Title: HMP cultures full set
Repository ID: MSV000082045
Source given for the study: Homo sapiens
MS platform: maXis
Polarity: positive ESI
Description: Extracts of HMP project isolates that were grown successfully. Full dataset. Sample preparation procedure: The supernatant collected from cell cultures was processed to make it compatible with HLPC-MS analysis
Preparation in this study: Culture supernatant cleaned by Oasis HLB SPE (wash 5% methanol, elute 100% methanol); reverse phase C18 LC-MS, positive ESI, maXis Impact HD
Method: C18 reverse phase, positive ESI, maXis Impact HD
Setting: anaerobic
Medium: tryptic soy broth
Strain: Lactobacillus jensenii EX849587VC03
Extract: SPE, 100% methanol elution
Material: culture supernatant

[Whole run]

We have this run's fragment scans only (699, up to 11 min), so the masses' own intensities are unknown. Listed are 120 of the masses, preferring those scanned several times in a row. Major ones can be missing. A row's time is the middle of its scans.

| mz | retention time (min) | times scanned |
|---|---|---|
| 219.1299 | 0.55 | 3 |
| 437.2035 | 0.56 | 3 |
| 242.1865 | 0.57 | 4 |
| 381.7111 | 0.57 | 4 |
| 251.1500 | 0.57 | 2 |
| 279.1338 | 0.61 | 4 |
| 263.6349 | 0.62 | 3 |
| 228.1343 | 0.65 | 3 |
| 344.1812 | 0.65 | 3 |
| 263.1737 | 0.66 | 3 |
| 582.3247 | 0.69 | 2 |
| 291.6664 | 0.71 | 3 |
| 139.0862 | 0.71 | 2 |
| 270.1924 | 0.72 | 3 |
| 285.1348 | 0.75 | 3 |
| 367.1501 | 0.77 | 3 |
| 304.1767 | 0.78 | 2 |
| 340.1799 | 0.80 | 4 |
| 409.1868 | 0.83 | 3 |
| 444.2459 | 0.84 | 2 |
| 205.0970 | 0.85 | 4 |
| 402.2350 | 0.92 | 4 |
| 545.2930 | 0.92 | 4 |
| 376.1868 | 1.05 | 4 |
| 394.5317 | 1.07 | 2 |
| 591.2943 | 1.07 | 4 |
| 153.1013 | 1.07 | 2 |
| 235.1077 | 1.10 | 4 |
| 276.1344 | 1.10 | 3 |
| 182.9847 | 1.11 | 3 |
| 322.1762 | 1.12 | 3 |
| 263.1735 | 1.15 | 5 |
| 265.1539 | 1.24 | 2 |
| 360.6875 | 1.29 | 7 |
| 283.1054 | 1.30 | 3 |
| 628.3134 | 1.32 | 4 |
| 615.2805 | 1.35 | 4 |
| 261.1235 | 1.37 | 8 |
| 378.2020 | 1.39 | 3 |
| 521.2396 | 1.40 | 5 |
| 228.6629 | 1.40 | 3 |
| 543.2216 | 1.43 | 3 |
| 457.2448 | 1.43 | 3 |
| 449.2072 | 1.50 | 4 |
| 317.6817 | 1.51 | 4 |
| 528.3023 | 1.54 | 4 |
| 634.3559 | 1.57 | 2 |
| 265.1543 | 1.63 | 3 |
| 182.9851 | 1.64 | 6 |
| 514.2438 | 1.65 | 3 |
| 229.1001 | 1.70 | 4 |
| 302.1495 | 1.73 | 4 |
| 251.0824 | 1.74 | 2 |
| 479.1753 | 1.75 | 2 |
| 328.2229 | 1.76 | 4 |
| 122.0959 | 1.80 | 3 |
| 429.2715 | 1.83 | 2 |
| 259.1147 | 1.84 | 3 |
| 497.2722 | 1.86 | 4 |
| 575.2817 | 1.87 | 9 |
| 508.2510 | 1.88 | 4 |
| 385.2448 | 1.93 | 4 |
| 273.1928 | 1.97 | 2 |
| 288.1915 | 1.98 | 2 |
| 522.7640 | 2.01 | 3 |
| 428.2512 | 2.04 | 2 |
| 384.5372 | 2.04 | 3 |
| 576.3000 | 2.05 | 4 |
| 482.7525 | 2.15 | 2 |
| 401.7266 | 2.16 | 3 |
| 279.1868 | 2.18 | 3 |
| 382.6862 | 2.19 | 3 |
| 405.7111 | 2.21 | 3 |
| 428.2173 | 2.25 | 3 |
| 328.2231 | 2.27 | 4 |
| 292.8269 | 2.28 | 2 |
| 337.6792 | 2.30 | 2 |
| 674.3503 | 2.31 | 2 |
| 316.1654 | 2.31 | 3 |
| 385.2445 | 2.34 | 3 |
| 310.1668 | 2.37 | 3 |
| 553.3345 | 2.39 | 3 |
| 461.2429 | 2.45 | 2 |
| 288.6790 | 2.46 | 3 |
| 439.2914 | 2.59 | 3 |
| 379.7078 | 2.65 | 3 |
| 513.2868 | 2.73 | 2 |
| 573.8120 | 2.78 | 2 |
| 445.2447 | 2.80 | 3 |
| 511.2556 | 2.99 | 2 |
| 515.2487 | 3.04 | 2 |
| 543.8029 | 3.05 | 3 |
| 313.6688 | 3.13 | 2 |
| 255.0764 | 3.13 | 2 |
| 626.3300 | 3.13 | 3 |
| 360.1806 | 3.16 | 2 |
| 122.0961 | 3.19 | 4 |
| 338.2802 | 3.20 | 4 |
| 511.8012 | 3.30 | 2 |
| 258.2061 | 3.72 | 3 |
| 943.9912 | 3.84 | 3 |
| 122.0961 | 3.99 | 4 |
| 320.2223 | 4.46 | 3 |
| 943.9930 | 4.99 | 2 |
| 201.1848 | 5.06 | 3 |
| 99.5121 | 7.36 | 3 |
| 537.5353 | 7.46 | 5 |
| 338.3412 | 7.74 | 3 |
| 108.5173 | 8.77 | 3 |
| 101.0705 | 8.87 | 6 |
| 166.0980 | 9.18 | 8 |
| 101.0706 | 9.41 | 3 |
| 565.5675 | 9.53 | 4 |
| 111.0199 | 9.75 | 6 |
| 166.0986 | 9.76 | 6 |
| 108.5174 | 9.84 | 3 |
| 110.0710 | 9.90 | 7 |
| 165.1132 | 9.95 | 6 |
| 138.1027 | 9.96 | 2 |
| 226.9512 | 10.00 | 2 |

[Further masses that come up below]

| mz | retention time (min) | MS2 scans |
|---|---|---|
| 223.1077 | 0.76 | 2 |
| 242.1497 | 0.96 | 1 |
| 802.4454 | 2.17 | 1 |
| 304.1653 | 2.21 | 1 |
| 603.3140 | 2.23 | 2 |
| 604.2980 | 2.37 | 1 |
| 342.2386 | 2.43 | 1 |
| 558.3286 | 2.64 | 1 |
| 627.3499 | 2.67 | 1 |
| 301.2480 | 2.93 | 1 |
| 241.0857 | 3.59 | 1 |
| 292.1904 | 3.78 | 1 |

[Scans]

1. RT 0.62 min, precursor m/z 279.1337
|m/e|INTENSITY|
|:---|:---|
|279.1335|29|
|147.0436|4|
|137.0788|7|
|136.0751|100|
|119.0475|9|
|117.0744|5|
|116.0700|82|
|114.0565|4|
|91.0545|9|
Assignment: tyrosyl-proline, C14H18N2O4, [M+H]+, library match (level 2). SMILES NC(Cc1ccc(O)cc1)C(=O)N1CCCC1C(=O)O. Belongs to Organic acids and derivatives > Carboxylic acids and derivatives.
Annotated peaks:
  91.0545: C7H7+ benzyl/tropylium
  116.0700: C5H10NO2+
  136.0751: C8H10NO+ tyrosine immonium
  147.0436: C9H7O2+
  279.1335: C14H19N2O4+ (precursor)

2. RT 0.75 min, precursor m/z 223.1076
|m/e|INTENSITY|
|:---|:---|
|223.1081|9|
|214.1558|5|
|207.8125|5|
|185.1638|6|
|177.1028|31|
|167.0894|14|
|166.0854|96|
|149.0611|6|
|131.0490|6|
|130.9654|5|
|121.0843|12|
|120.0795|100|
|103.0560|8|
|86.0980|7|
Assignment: Likely Glycyl-phenylalanine, NCC(=O)NC(Cc1ccccc1)C(=O)O or a close isomer (C11H14N2O3, [M+H]+). (p = 0.90). Likely class: Carboxylic acids and derivatives. A better scan would help confirm this.
Annotated peaks:
  120.0795: C8H10N+
  131.0490: C9H7O+ (loss of C2H8N2O2)
  166.0854: C9H12NO2+ (loss of C2H3NO)
  177.1028: C10H13N2O+ (loss of CH2O2)
  223.1081: C11H15N2O3+ (precursor)

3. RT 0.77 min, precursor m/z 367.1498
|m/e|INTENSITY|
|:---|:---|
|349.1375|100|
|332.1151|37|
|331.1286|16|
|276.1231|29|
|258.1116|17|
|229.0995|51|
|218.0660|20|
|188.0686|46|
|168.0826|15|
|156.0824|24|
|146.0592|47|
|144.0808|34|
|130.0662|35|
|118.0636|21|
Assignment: Likely 1-beta-D-Glucopyranosyl-L-tryptophan, NC(Cc1cn(C2OC(CO)C(O)C(O)C2O)c2ccccc12)C(=O)O or a close isomer (C17H22N2O7, [M+H]+). (p = 0.82).
Annotated peaks:
  118.0636: C8H8N+
  144.0808: C10H10N+
  146.0592: C9H8NO+
  188.0686: C11H10NO2+
  218.0660: C8H12NO6+
  258.1116: C15H16NO3+
  276.1231: C15H18NO4+ (loss of C2H5NO3)
  331.1286: C17H19N2O5+ (loss of 2 H2O)
  349.1375: C17H21N2O6+ (loss of H2O)

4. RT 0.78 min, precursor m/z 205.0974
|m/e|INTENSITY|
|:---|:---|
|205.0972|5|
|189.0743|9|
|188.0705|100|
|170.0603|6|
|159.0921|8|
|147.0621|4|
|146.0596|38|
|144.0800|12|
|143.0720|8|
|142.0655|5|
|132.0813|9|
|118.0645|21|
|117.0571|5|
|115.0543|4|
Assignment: [M+H]+, C11H12N2O2, NC(Cc1c[nH]c2ccccc12)C(=O)O, Tryptophan [level 2] Ambiguous: O=C(O)CNCc1c[nH]c2ccccc12 fits too.
Annotated peaks:
  115.0543: C9H7+ (loss of C2H6N2O2)
  118.0645: C8H8N+ (loss of C3H5NO2)
  132.0813: C9H10N+ (loss of C2H3NO2)
  142.0655: C10H8N+ (loss of CH5NO2)
  144.0800: C10H10N+ (loss of CH3NO2)
  146.0596: C9H8NO+ (loss of C2H5NO)
  159.0921: C10H11N2+ (loss of CH2O2)
  170.0603: C11H8NO+ (loss of H2O + NH3)
  188.0705: C11H10NO2+ (loss of NH3)
  205.0972: C11H13N2O2+ (precursor)

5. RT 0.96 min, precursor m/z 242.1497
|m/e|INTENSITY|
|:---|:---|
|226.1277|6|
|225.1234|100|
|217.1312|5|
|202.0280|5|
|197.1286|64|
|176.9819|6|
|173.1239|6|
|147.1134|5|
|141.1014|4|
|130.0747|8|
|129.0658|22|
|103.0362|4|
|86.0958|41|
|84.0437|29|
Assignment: Tentatively CC(C)CC1NC(=O)C(CCC(N)=O)NC1=O or a related isomer (C11H19N3O3, [M+H]+). (p = 0.60). Likely class: Carboxylic acids and derivatives.
Annotated peaks:
  84.0437: C4H6NO+
  86.0958: C5H12N+
  129.0658: C5H9N2O2+
  141.1014: C7H13N2O+
  147.1134: C6H15N2O2+ (loss of C5H5NO)
  197.1286: C10H17N2O2+ (loss of CH3NO)
  225.1234: C11H17N2O3+ (loss of NH3)

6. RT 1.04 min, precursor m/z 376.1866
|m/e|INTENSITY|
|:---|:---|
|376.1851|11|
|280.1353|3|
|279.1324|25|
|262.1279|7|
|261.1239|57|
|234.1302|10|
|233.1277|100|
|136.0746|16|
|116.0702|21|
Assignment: Likely Pro-Tyr-Pro, O=C(NC(Cc1ccc(O)cc1)C(=O)N1CCCC1C(=O)O)C1CCCN1 or a close isomer (C19H25N3O5, [M+H]+). (p = 0.74).
Annotated peaks:
  116.0702: C5H10NO2+
  136.0746: C8H10NO+
  233.1277: C13H17N2O2+
  261.1239: C14H17N2O3+
  279.1324: C14H19N2O4+ (loss of C5H7NO)
  376.1851: C19H26N3O5+ (precursor)

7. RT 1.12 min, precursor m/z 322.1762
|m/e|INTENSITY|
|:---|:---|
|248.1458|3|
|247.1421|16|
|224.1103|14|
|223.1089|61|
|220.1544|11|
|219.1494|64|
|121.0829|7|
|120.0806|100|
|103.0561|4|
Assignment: Likely Val-Phe-Gly, CC(C)C(N)C(=O)NC(Cc1ccccc1)C(=O)NCC(=O)O or a close isomer (C16H23N3O4, [M+H]+). (p = 0.79). Likely class: Polypeptides.
Annotated peaks:
  120.0806: C8H10N+
  219.1494: C13H19N2O+
  223.1089: C14H13N3+•
  247.1421: C14H19N2O2+ (loss of C2H5NO2)

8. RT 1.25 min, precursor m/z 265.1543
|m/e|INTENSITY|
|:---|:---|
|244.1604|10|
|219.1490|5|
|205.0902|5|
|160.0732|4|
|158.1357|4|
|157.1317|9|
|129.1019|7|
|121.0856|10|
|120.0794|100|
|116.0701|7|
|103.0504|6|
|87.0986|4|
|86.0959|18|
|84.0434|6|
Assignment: Likely Phenylalanylvaline, CC(C)C(NC(=O)C(N)Cc1ccccc1)C(=O)O or a close isomer (C14H20N2O3, [M+H]+). (p = 0.87). Likely class: Carboxylic acids and derivatives.
Annotated peaks:
  84.0434: C4H6NO+
  86.0959: C5H12N+
  103.0504: C3H7N2O2+
  116.0701: C5H10NO2+
  120.0794: C8H10N+
  129.1019: C6H13N2O+
  219.1490: C13H19N2O+ (loss of CH2O2)

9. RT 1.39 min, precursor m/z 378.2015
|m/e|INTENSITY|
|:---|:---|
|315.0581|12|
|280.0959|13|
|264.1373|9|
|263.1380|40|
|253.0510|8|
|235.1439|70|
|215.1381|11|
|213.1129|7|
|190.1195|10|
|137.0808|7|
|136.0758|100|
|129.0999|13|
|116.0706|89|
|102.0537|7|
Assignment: Likely Tyr-Val-Pro, CC(C)C(NC(=O)C(N)Cc1ccc(O)cc1)C(=O)N1CCCC1C(=O)O or a close isomer (C19H27N3O5, [M+H]+). (p = 0.73). Likely class: Carboxylic acids and derivatives.
Annotated peaks:
  102.0537: C4H8NO2+
  116.0706: C5H10NO2+
  136.0758: C8H10NO+
  213.1129: C11H17O4+
  215.1381: C10H19N2O3+
  235.1439: C13H19N2O2+
  263.1380: C14H19N2O3+
  264.1373: C18H18NO+

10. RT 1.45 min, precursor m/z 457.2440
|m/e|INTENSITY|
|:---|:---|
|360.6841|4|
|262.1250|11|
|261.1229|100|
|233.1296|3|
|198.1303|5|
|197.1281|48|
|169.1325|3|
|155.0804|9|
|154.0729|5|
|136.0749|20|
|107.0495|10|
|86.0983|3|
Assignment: Tentatively Mabetailiamide, CC(C)C1NC(=O)C2CCCN2C(=O)C(Cc2ccc(O)cc2)NC(=O)C2CCCN2C1=O or a related isomer (C24H32N4O5, [M+H]+). (p = 0.59). Likely class: Carboxylic acids and derivatives.
Annotated peaks:
  107.0495: C7H7O+
  136.0749: C8H10NO+
  155.0804: C7H11N2O2+
  197.1281: C10H17N2O2+
  261.1229: C14H17N2O3+

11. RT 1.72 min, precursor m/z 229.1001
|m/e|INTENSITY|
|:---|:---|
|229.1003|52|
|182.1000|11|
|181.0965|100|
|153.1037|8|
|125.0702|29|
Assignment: Tentatively cyclo(methionylpropyl), CSCCC1NC(=O)C2CCCN2C1=O or a related isomer (C10H16N2O2S, [M+H]+). (p = 0.60).
Annotated peaks:
  125.0702: C6H9N2O+
  181.0965: C9H13N2O2+ (loss of CH4S)
  229.1003: C10H17N2O2S+ (precursor)

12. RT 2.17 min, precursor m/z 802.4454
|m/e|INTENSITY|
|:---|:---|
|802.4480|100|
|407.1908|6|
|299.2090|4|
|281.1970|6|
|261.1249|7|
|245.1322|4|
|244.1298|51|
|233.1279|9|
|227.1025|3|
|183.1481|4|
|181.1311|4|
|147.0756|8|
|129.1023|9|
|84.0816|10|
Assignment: Tentatively CC(NC(=O)C(N)CCCCN)C(=O)NC(C(=O)N1CCCC1C(=O)NC(Cc1ccc(O)cc1)C(=O)N1CCCC1C(=O)NC(CCC(N)=O)C(=O)O)C(C)C or a related isomer (C38H59N9O10, [M+H]+). (p = 0.54).
Annotated peaks:
  84.0816: C5H10N+
  129.1023: C6H13N2O+
  147.0756: C5H11N2O3+
  183.1481: C10H19N2O+
  233.1279: C13H17N2O2+
  802.4480: C38H60N9O10+ (precursor)

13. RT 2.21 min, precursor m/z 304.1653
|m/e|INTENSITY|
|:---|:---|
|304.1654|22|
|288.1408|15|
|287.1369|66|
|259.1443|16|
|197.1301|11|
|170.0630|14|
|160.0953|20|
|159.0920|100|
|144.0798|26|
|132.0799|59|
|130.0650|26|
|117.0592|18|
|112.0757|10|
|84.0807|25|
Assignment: Likely tryptophylvaline, CC(C)C(NC(=O)C(N)Cc1c[nH]c2ccccc12)C(=O)O or a close isomer (C16H21N3O3, [M+H]+). (p = 0.72).
Annotated peaks:
  84.0807: C5H10N+
  112.0757: C6H10NO+
  130.0650: C9H8N+
  132.0799: C9H10N+
  144.0798: C10H10N+
  159.0920: C10H11N2+
  259.1443: C15H19N2O2+ (loss of CH3NO)
  287.1369: C16H19N2O3+ (loss of NH3)
  304.1654: C16H22N3O3+ (precursor)

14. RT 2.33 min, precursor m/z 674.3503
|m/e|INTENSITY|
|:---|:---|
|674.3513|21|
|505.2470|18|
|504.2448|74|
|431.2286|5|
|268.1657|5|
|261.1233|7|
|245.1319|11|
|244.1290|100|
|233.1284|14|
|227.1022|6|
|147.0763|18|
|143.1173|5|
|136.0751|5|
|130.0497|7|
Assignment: Tentatively CC(N)C(=O)NC(C(=O)N1CCCC1C(=O)NC(Cc1ccc(O)cc1)C(=O)N1CCCC1C(=O)NC(CCC(N)=O)C(=O)O)C(C)C or a related isomer (C32H47N7O9, [M+H]+). (p = 0.51).
Annotated peaks:
  130.0497: C5H8NO3+
  136.0751: C8H10NO+
  143.1173: C7H15N2O+
  147.0763: C5H11N2O3+
  233.1284: C13H17N2O2+
  261.1233: C14H17N2O3+
  268.1657: C13H22N3O3+
  674.3513: C32H48N7O9+ (precursor)

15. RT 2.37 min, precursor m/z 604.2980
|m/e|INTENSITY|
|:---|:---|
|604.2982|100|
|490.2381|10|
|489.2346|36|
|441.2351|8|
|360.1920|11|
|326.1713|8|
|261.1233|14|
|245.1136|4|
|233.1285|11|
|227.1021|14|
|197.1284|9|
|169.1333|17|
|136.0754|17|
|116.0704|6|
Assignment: Likely beta-casochemotide-1, CC(C)C(NC(=O)C1CCCN1C(=O)C(N)Cc1ccc(O)cc1)C(=O)NC(CCC(=O)O)C(=O)N1CCCC1C(=O)O or a close isomer (C29H41N5O9, [M+H]+). (p = 0.78). Likely class: Polypeptides.
Annotated peaks:
  116.0704: C5H10NO2+
  136.0754: C8H10NO+
  169.1333: C9H17N2O+
  197.1284: C10H17N2O2+
  227.1021: C10H15N2O4+
  233.1285: C13H17N2O2+
  245.1136: C10H17N2O5+
  261.1233: C14H17N2O3+
  326.1713: C15H24N3O5+
  489.2346: C24H33N4O7+
  604.2982: C29H42N5O9+ (precursor)

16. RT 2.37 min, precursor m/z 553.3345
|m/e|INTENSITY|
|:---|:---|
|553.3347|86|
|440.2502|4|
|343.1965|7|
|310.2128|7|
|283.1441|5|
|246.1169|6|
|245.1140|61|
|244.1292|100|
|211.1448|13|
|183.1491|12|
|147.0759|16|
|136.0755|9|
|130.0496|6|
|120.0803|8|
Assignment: Tentatively CC(C)CC(N)C(=O)N1CCCC1C(=O)NC(C(=O)N1CCCC1C(=O)NC(CCC(N)=O)C(=O)O)C(C)C or a related isomer (C26H44N6O7, [M+H]+). (p = 0.58).
Annotated peaks:
  120.0803: C8H10N+
  130.0496: C5H8NO3+
  136.0755: C8H10NO+
  147.0759: C5H11N2O3+
  183.1491: C10H19N2O+
  211.1448: C11H19N2O2+
  244.1292: C10H18N3O4+
  283.1441: C17H19N2O2+
  310.2128: C16H28N3O3+
  343.1965: C15H27N4O5+
  553.3347: C26H45N6O7+ (precursor)

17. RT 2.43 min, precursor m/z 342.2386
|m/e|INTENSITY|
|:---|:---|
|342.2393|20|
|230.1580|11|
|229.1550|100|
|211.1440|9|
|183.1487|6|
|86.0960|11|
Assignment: [M+H]+ of diprotin A (C17H31N3O4); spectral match. CCC(C)C(N)C(=O)N1CCCC1C(=O)NC(C(=O)O)C(C)CC Stereochemistry is not determined. Class: Carboxylic acids and derivatives.
Annotated peaks:
  86.0960: C5H12N+
  183.1487: C10H19N2O+
  211.1440: C11H19N2O2+
  229.1550: C11H21N2O3+
  342.2393: C17H32N3O4+ (precursor)

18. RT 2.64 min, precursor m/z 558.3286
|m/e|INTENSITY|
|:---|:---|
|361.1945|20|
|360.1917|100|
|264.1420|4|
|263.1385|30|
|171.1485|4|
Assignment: Likely CC(C)C(N)C(=O)NC(C(=O)N1CCCC1C(=O)N1CCCC1C(=O)NC(Cc1ccccc1)C(=O)O)C(C)C or a close isomer (C29H43N5O6, [M+H]+). (p = 0.79). Likely class: Polypeptides.
Annotated peaks:
  263.1385: C14H19N2O3+
  360.1917: C19H26N3O4+

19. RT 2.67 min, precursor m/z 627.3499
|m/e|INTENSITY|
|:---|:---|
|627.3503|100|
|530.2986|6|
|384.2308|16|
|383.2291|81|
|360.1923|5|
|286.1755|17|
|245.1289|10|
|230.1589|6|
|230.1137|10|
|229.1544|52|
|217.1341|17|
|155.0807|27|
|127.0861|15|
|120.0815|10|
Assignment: Likely Isoleucine, L-prolyl-phenylalanyl-prolylglycyl-prolyl-, CCC(C)C(NC(=O)C1CCCN1C(=O)CNC(=O)C1CCCN1C(=O)C(Cc1ccccc1)NC(=O)C1CCCN1)C(=O)O or a close isomer (C32H46N6O7, [M+H]+). (p = 0.70).
Annotated peaks:
  120.0815: C8H10N+
  127.0861: C6H11N2O+
  155.0807: C7H11N2O2+
  217.1341: C13H17N2O+
  229.1544: C11H21N2O3+
  230.1137: C9H16N3O4+
  245.1289: C14H17N2O2+
  286.1755: C13H24N3O4+
  627.3503: C32H47N6O7+ (precursor)

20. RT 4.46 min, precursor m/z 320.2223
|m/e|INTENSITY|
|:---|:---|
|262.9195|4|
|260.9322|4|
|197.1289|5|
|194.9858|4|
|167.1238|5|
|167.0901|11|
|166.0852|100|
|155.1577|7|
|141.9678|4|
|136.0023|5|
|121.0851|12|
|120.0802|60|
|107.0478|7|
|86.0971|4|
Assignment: Likely Phe-C10:0, CCCCCCCCCC(=O)NC(Cc1ccccc1)C(=O)O (C19H29NO3, [M+H]+). (p = 0.73). Likely class: Carboxylic acids and derivatives.
Annotated peaks:
  86.0971: C5H12N+
  107.0478: C7H7O+
  120.0802: C8H10N+ phenylalanine immonium
  166.0852: C9H12NO2+
Possible structures for C19H29NO3 [M+H]+ (probability):
  Phe-C10:0, CCCCCCCCCC(=O)NC(Cc1ccccc1)C(=O)O (0.73)
  something else (0.27)

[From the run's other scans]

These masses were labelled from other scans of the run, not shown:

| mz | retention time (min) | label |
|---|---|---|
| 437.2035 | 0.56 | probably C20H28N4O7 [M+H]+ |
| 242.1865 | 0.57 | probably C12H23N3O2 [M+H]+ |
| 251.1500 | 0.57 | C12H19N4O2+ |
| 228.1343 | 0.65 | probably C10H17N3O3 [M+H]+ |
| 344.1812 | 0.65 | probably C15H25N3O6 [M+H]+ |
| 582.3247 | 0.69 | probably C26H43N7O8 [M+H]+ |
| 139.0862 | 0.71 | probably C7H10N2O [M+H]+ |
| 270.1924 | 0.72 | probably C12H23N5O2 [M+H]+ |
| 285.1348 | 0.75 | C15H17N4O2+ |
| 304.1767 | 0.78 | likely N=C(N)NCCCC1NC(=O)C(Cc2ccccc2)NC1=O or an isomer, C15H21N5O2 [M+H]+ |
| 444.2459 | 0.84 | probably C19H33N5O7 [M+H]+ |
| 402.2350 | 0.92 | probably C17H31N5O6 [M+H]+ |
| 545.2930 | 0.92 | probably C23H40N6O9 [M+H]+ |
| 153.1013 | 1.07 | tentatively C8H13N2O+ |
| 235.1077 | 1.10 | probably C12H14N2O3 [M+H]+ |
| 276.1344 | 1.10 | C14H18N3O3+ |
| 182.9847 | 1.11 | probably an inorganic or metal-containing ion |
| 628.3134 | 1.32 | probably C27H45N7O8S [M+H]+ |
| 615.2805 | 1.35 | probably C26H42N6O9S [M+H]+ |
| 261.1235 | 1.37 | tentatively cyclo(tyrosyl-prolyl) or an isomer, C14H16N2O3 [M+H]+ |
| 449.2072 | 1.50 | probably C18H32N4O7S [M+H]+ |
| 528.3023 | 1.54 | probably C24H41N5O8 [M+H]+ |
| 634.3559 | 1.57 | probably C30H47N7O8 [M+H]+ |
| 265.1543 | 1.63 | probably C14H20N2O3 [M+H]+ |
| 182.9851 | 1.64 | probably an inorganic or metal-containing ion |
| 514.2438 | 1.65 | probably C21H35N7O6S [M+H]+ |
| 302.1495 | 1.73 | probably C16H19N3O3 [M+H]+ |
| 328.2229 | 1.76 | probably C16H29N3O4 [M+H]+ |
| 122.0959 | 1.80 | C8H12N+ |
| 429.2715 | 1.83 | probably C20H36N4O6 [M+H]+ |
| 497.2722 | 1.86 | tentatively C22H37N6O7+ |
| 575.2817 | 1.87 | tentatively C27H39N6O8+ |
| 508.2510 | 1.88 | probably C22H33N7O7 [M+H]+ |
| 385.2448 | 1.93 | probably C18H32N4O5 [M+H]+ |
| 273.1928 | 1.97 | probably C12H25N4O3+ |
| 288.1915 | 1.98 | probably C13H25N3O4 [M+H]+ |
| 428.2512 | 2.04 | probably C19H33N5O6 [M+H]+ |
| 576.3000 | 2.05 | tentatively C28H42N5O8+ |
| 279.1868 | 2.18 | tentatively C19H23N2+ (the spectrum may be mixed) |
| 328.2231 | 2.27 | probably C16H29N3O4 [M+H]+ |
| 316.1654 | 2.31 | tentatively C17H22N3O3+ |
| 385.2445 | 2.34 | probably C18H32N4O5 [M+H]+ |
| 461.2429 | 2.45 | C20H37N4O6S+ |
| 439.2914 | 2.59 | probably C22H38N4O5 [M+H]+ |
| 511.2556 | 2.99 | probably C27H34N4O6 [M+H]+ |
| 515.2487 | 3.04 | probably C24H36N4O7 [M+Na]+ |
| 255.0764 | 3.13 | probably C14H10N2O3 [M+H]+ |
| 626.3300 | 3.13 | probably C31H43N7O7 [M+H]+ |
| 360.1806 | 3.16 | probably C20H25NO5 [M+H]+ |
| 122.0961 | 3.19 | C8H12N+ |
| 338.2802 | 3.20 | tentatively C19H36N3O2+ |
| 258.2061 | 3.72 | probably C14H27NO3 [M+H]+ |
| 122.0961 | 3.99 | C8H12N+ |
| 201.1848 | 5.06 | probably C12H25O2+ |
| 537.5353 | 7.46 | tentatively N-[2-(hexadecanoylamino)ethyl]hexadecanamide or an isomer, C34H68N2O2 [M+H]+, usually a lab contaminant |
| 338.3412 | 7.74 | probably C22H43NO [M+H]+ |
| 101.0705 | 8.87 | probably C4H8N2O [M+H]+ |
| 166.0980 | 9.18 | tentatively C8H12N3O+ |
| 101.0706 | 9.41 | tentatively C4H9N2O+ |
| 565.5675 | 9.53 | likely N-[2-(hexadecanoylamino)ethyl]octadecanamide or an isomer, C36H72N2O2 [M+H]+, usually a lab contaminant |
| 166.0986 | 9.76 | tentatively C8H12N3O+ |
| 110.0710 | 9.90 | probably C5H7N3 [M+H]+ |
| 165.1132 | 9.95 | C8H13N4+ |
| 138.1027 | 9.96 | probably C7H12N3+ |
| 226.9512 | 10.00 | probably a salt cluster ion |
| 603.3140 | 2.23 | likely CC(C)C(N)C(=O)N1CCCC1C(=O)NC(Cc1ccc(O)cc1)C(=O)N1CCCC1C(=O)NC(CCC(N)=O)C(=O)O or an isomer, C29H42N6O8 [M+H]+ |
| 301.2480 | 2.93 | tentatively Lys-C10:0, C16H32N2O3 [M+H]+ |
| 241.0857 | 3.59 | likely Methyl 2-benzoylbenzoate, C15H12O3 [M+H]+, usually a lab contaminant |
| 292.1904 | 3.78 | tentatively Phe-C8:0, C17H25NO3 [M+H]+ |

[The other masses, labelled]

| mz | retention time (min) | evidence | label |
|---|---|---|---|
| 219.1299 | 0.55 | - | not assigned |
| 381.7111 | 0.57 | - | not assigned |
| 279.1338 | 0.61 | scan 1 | putatively tyrosyl-proline, C14H18N2O4 [M+H]+ |
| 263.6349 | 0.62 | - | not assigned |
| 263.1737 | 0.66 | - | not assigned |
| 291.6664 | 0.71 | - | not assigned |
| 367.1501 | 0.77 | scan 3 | likely 1-beta-D-Glucopyranosyl-L-tryptophan or an isomer, C17H22N2O7 [M+H]+ |
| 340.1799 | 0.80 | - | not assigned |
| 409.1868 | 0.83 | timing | probably [2M+H]+ of the molecule that gives 205.0970 (putatively Tryptophan or an isomer) |
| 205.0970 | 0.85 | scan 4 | putatively Tryptophan or an isomer, C11H12N2O2 [M+H]+ |
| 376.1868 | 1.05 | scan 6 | likely Pro-Tyr-Pro or an isomer, C19H25N3O5 [M+H]+ |
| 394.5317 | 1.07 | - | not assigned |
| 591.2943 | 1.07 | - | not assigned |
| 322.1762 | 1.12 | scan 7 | likely Val-Phe-Gly or an isomer, C16H23N3O4 [M+H]+ |
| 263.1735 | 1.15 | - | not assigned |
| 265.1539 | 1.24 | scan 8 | likely Phenylalanylvaline or an isomer, C14H20N2O3 [M+H]+ |
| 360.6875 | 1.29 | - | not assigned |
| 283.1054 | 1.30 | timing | probably [M+Na]+ of the molecule that gives 261.1235 (tentatively cyclo(tyrosyl-prolyl) or an isomer) |
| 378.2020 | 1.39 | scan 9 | likely Tyr-Val-Pro or an isomer, C19H27N3O5 [M+H]+ |
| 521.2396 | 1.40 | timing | probably [2M+H]+ of the molecule that gives 261.1235 (tentatively cyclo(tyrosyl-prolyl) or an isomer) |
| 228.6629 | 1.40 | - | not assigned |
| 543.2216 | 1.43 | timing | probably [2M+Na]+ of the molecule that gives 261.1235 (tentatively cyclo(tyrosyl-prolyl) or an isomer) |
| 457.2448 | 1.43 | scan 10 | tentatively Mabetailiamide or an isomer, C24H32N4O5 [M+H]+ |
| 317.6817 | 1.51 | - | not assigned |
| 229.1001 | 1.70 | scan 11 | tentatively cyclo(methionylpropyl) or an isomer, C10H16N2O2S [M+H]+ |
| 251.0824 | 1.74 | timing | probably [M+Na]+ of the molecule that gives 229.1001 (tentatively cyclo(methionylpropyl) or an isomer) |
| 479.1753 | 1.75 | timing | probably [2M+Na]+ of the molecule that gives 229.1001 (tentatively cyclo(methionylpropyl) or an isomer) |
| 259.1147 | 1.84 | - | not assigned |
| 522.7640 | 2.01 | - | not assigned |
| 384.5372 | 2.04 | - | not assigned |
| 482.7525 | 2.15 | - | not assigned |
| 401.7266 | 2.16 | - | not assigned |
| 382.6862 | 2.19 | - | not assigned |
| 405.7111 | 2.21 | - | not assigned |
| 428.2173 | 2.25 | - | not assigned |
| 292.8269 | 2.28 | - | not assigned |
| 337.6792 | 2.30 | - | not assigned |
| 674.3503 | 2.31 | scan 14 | tentatively CC(N)C(=O)NC(C(=O)N1CCCC1C(=O)NC(Cc1ccc(O)cc1)C(=O)N1CCCC1C(=O)NC(CCC(N)=O)C(=O)O)C(C)C or an isomer, C32H47N7O9 [M+H]+ |
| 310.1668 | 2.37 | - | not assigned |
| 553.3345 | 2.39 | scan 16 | tentatively CC(C)CC(N)C(=O)N1CCCC1C(=O)NC(C(=O)N1CCCC1C(=O)NC(CCC(N)=O)C(=O)O)C(C)C or an isomer, C26H44N6O7 [M+H]+ |
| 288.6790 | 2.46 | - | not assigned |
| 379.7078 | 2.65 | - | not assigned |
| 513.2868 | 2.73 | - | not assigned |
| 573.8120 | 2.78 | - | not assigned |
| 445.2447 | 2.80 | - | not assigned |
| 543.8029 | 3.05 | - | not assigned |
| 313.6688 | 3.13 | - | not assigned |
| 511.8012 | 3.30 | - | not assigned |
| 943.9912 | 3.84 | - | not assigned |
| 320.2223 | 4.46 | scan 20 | likely Phe-C10:0, C19H29NO3 [M+H]+ |
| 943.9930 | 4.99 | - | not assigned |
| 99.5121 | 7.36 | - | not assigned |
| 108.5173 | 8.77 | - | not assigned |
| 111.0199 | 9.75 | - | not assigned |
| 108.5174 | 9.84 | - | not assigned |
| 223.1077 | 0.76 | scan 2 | likely Glycyl-phenylalanine or an isomer, C11H14N2O3 [M+H]+ |
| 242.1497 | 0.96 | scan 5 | tentatively CC(C)CC1NC(=O)C(CCC(N)=O)NC1=O or an isomer, C11H19N3O3 [M+H]+ |
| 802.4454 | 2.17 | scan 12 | tentatively CC(NC(=O)C(N)CCCCN)C(=O)NC(C(=O)N1CCCC1C(=O)NC(Cc1ccc(O)cc1)C(=O)N1CCCC1C(=O)NC(CCC(N)=O)C(=O)O)C(C)C or an isomer, C38H59N9O10 [M+H]+ |
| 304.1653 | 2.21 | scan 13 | likely tryptophylvaline or an isomer, C16H21N3O3 [M+H]+ |
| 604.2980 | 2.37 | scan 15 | likely beta-casochemotide-1 or an isomer, C29H41N5O9 [M+H]+ |
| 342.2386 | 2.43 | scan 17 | putatively diprotin A or an isomer, C17H31N3O4 [M+H]+ |
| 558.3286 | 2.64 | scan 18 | likely CC(C)C(N)C(=O)NC(C(=O)N1CCCC1C(=O)N1CCCC1C(=O)NC(Cc1ccccc1)C(=O)O)C(C)C or an isomer, C29H43N5O6 [M+H]+ |
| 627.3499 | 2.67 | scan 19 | likely Isoleucine, L-prolyl-phenylalanyl-prolylglycyl-prolyl- or an isomer, C32H46N6O7 [M+H]+ |

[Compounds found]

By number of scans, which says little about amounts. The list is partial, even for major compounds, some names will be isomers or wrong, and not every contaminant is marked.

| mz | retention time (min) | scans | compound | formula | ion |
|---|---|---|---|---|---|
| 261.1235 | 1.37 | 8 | tentatively cyclo(tyrosyl-prolyl) or an isomer | C14H16N2O3 | [M+H]+ |
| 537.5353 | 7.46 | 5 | tentatively N-[2-(hexadecanoylamino)ethyl]hexadecanamide or an isomer, usually a lab contaminant | C34H68N2O2 | [M+H]+ |
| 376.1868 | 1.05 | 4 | likely Pro-Tyr-Pro or an isomer | C19H25N3O5 | [M+H]+ |
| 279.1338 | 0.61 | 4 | putatively tyrosyl-proline | C14H18N2O4 | [M+H]+ |
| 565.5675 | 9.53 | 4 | likely N-[2-(hexadecanoylamino)ethyl]octadecanamide or an isomer, usually a lab contaminant | C36H72N2O2 | [M+H]+ |
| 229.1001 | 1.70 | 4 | tentatively cyclo(methionylpropyl) or an isomer | C10H16N2O2S | [M+H]+ |
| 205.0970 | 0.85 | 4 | putatively Tryptophan or an isomer | C11H12N2O2 | [M+H]+ |
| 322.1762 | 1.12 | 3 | likely Val-Phe-Gly or an isomer | C16H23N3O4 | [M+H]+ |
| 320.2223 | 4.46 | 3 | likely Phe-C10:0 | C19H29NO3 | [M+H]+ |
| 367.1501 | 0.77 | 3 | likely 1-beta-D-Glucopyranosyl-L-tryptophan or an isomer | C17H22N2O7 | [M+H]+ |
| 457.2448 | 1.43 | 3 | tentatively Mabetailiamide or an isomer | C24H32N4O5 | [M+H]+ |
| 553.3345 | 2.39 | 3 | tentatively CC(C)CC(N)C(=O)N1CCCC1C(=O)NC(C(=O)N1CCCC1C(=O)NC(CCC(N)=O)C(=O)O)C(C)C or an isomer | C26H44N6O7 | [M+H]+ |
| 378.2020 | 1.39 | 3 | likely Tyr-Val-Pro or an isomer | C19H27N3O5 | [M+H]+ |
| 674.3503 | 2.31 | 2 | tentatively CC(N)C(=O)NC(C(=O)N1CCCC1C(=O)NC(Cc1ccc(O)cc1)C(=O)N1CCCC1C(=O)NC(CCC(N)=O)C(=O)O)C(C)C or an isomer | C32H47N7O9 | [M+H]+ |
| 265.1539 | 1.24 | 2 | likely Phenylalanylvaline or an isomer | C14H20N2O3 | [M+H]+ |
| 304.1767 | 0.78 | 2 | likely N=C(N)NCCCC1NC(=O)C(Cc2ccccc2)NC1=O or an isomer | C15H21N5O2 | [M+H]+ |
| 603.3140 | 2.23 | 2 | likely CC(C)C(N)C(=O)N1CCCC1C(=O)NC(Cc1ccc(O)cc1)C(=O)N1CCCC1C(=O)NC(CCC(N)=O)C(=O)O or an isomer | C29H42N6O8 | [M+H]+ |
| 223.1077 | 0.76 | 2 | likely Glycyl-phenylalanine or an isomer | C11H14N2O3 | [M+H]+ |
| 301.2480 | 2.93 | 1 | tentatively Lys-C10:0 | C16H32N2O3 | [M+H]+ |
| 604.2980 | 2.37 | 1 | likely beta-casochemotide-1 or an isomer | C29H41N5O9 | [M+H]+ |
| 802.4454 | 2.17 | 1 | tentatively CC(NC(=O)C(N)CCCCN)C(=O)NC(C(=O)N1CCCC1C(=O)NC(Cc1ccc(O)cc1)C(=O)N1CCCC1C(=O)NC(CCC(N)=O)C(=O)O)C(C)C or an isomer | C38H59N9O10 | [M+H]+ |
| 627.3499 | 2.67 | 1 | likely Isoleucine, L-prolyl-phenylalanyl-prolylglycyl-prolyl- or an isomer | C32H46N6O7 | [M+H]+ |
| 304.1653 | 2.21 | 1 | likely tryptophylvaline or an isomer | C16H21N3O3 | [M+H]+ |
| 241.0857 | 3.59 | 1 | likely Methyl 2-benzoylbenzoate, usually a lab contaminant | C15H12O3 | [M+H]+ |
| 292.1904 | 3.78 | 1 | tentatively Phe-C8:0 | C17H25NO3 | [M+H]+ |
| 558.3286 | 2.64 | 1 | likely CC(C)C(N)C(=O)NC(C(=O)N1CCCC1C(=O)N1CCCC1C(=O)NC(Cc1ccccc1)C(=O)O)C(C)C or an isomer | C29H43N5O6 | [M+H]+ |
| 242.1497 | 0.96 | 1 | tentatively CC(C)CC1NC(=O)C(CCC(N)=O)NC1=O or an isomer | C11H19N3O3 | [M+H]+ |
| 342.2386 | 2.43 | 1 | putatively diprotin A or an isomer | C17H31N3O4 | [M+H]+ |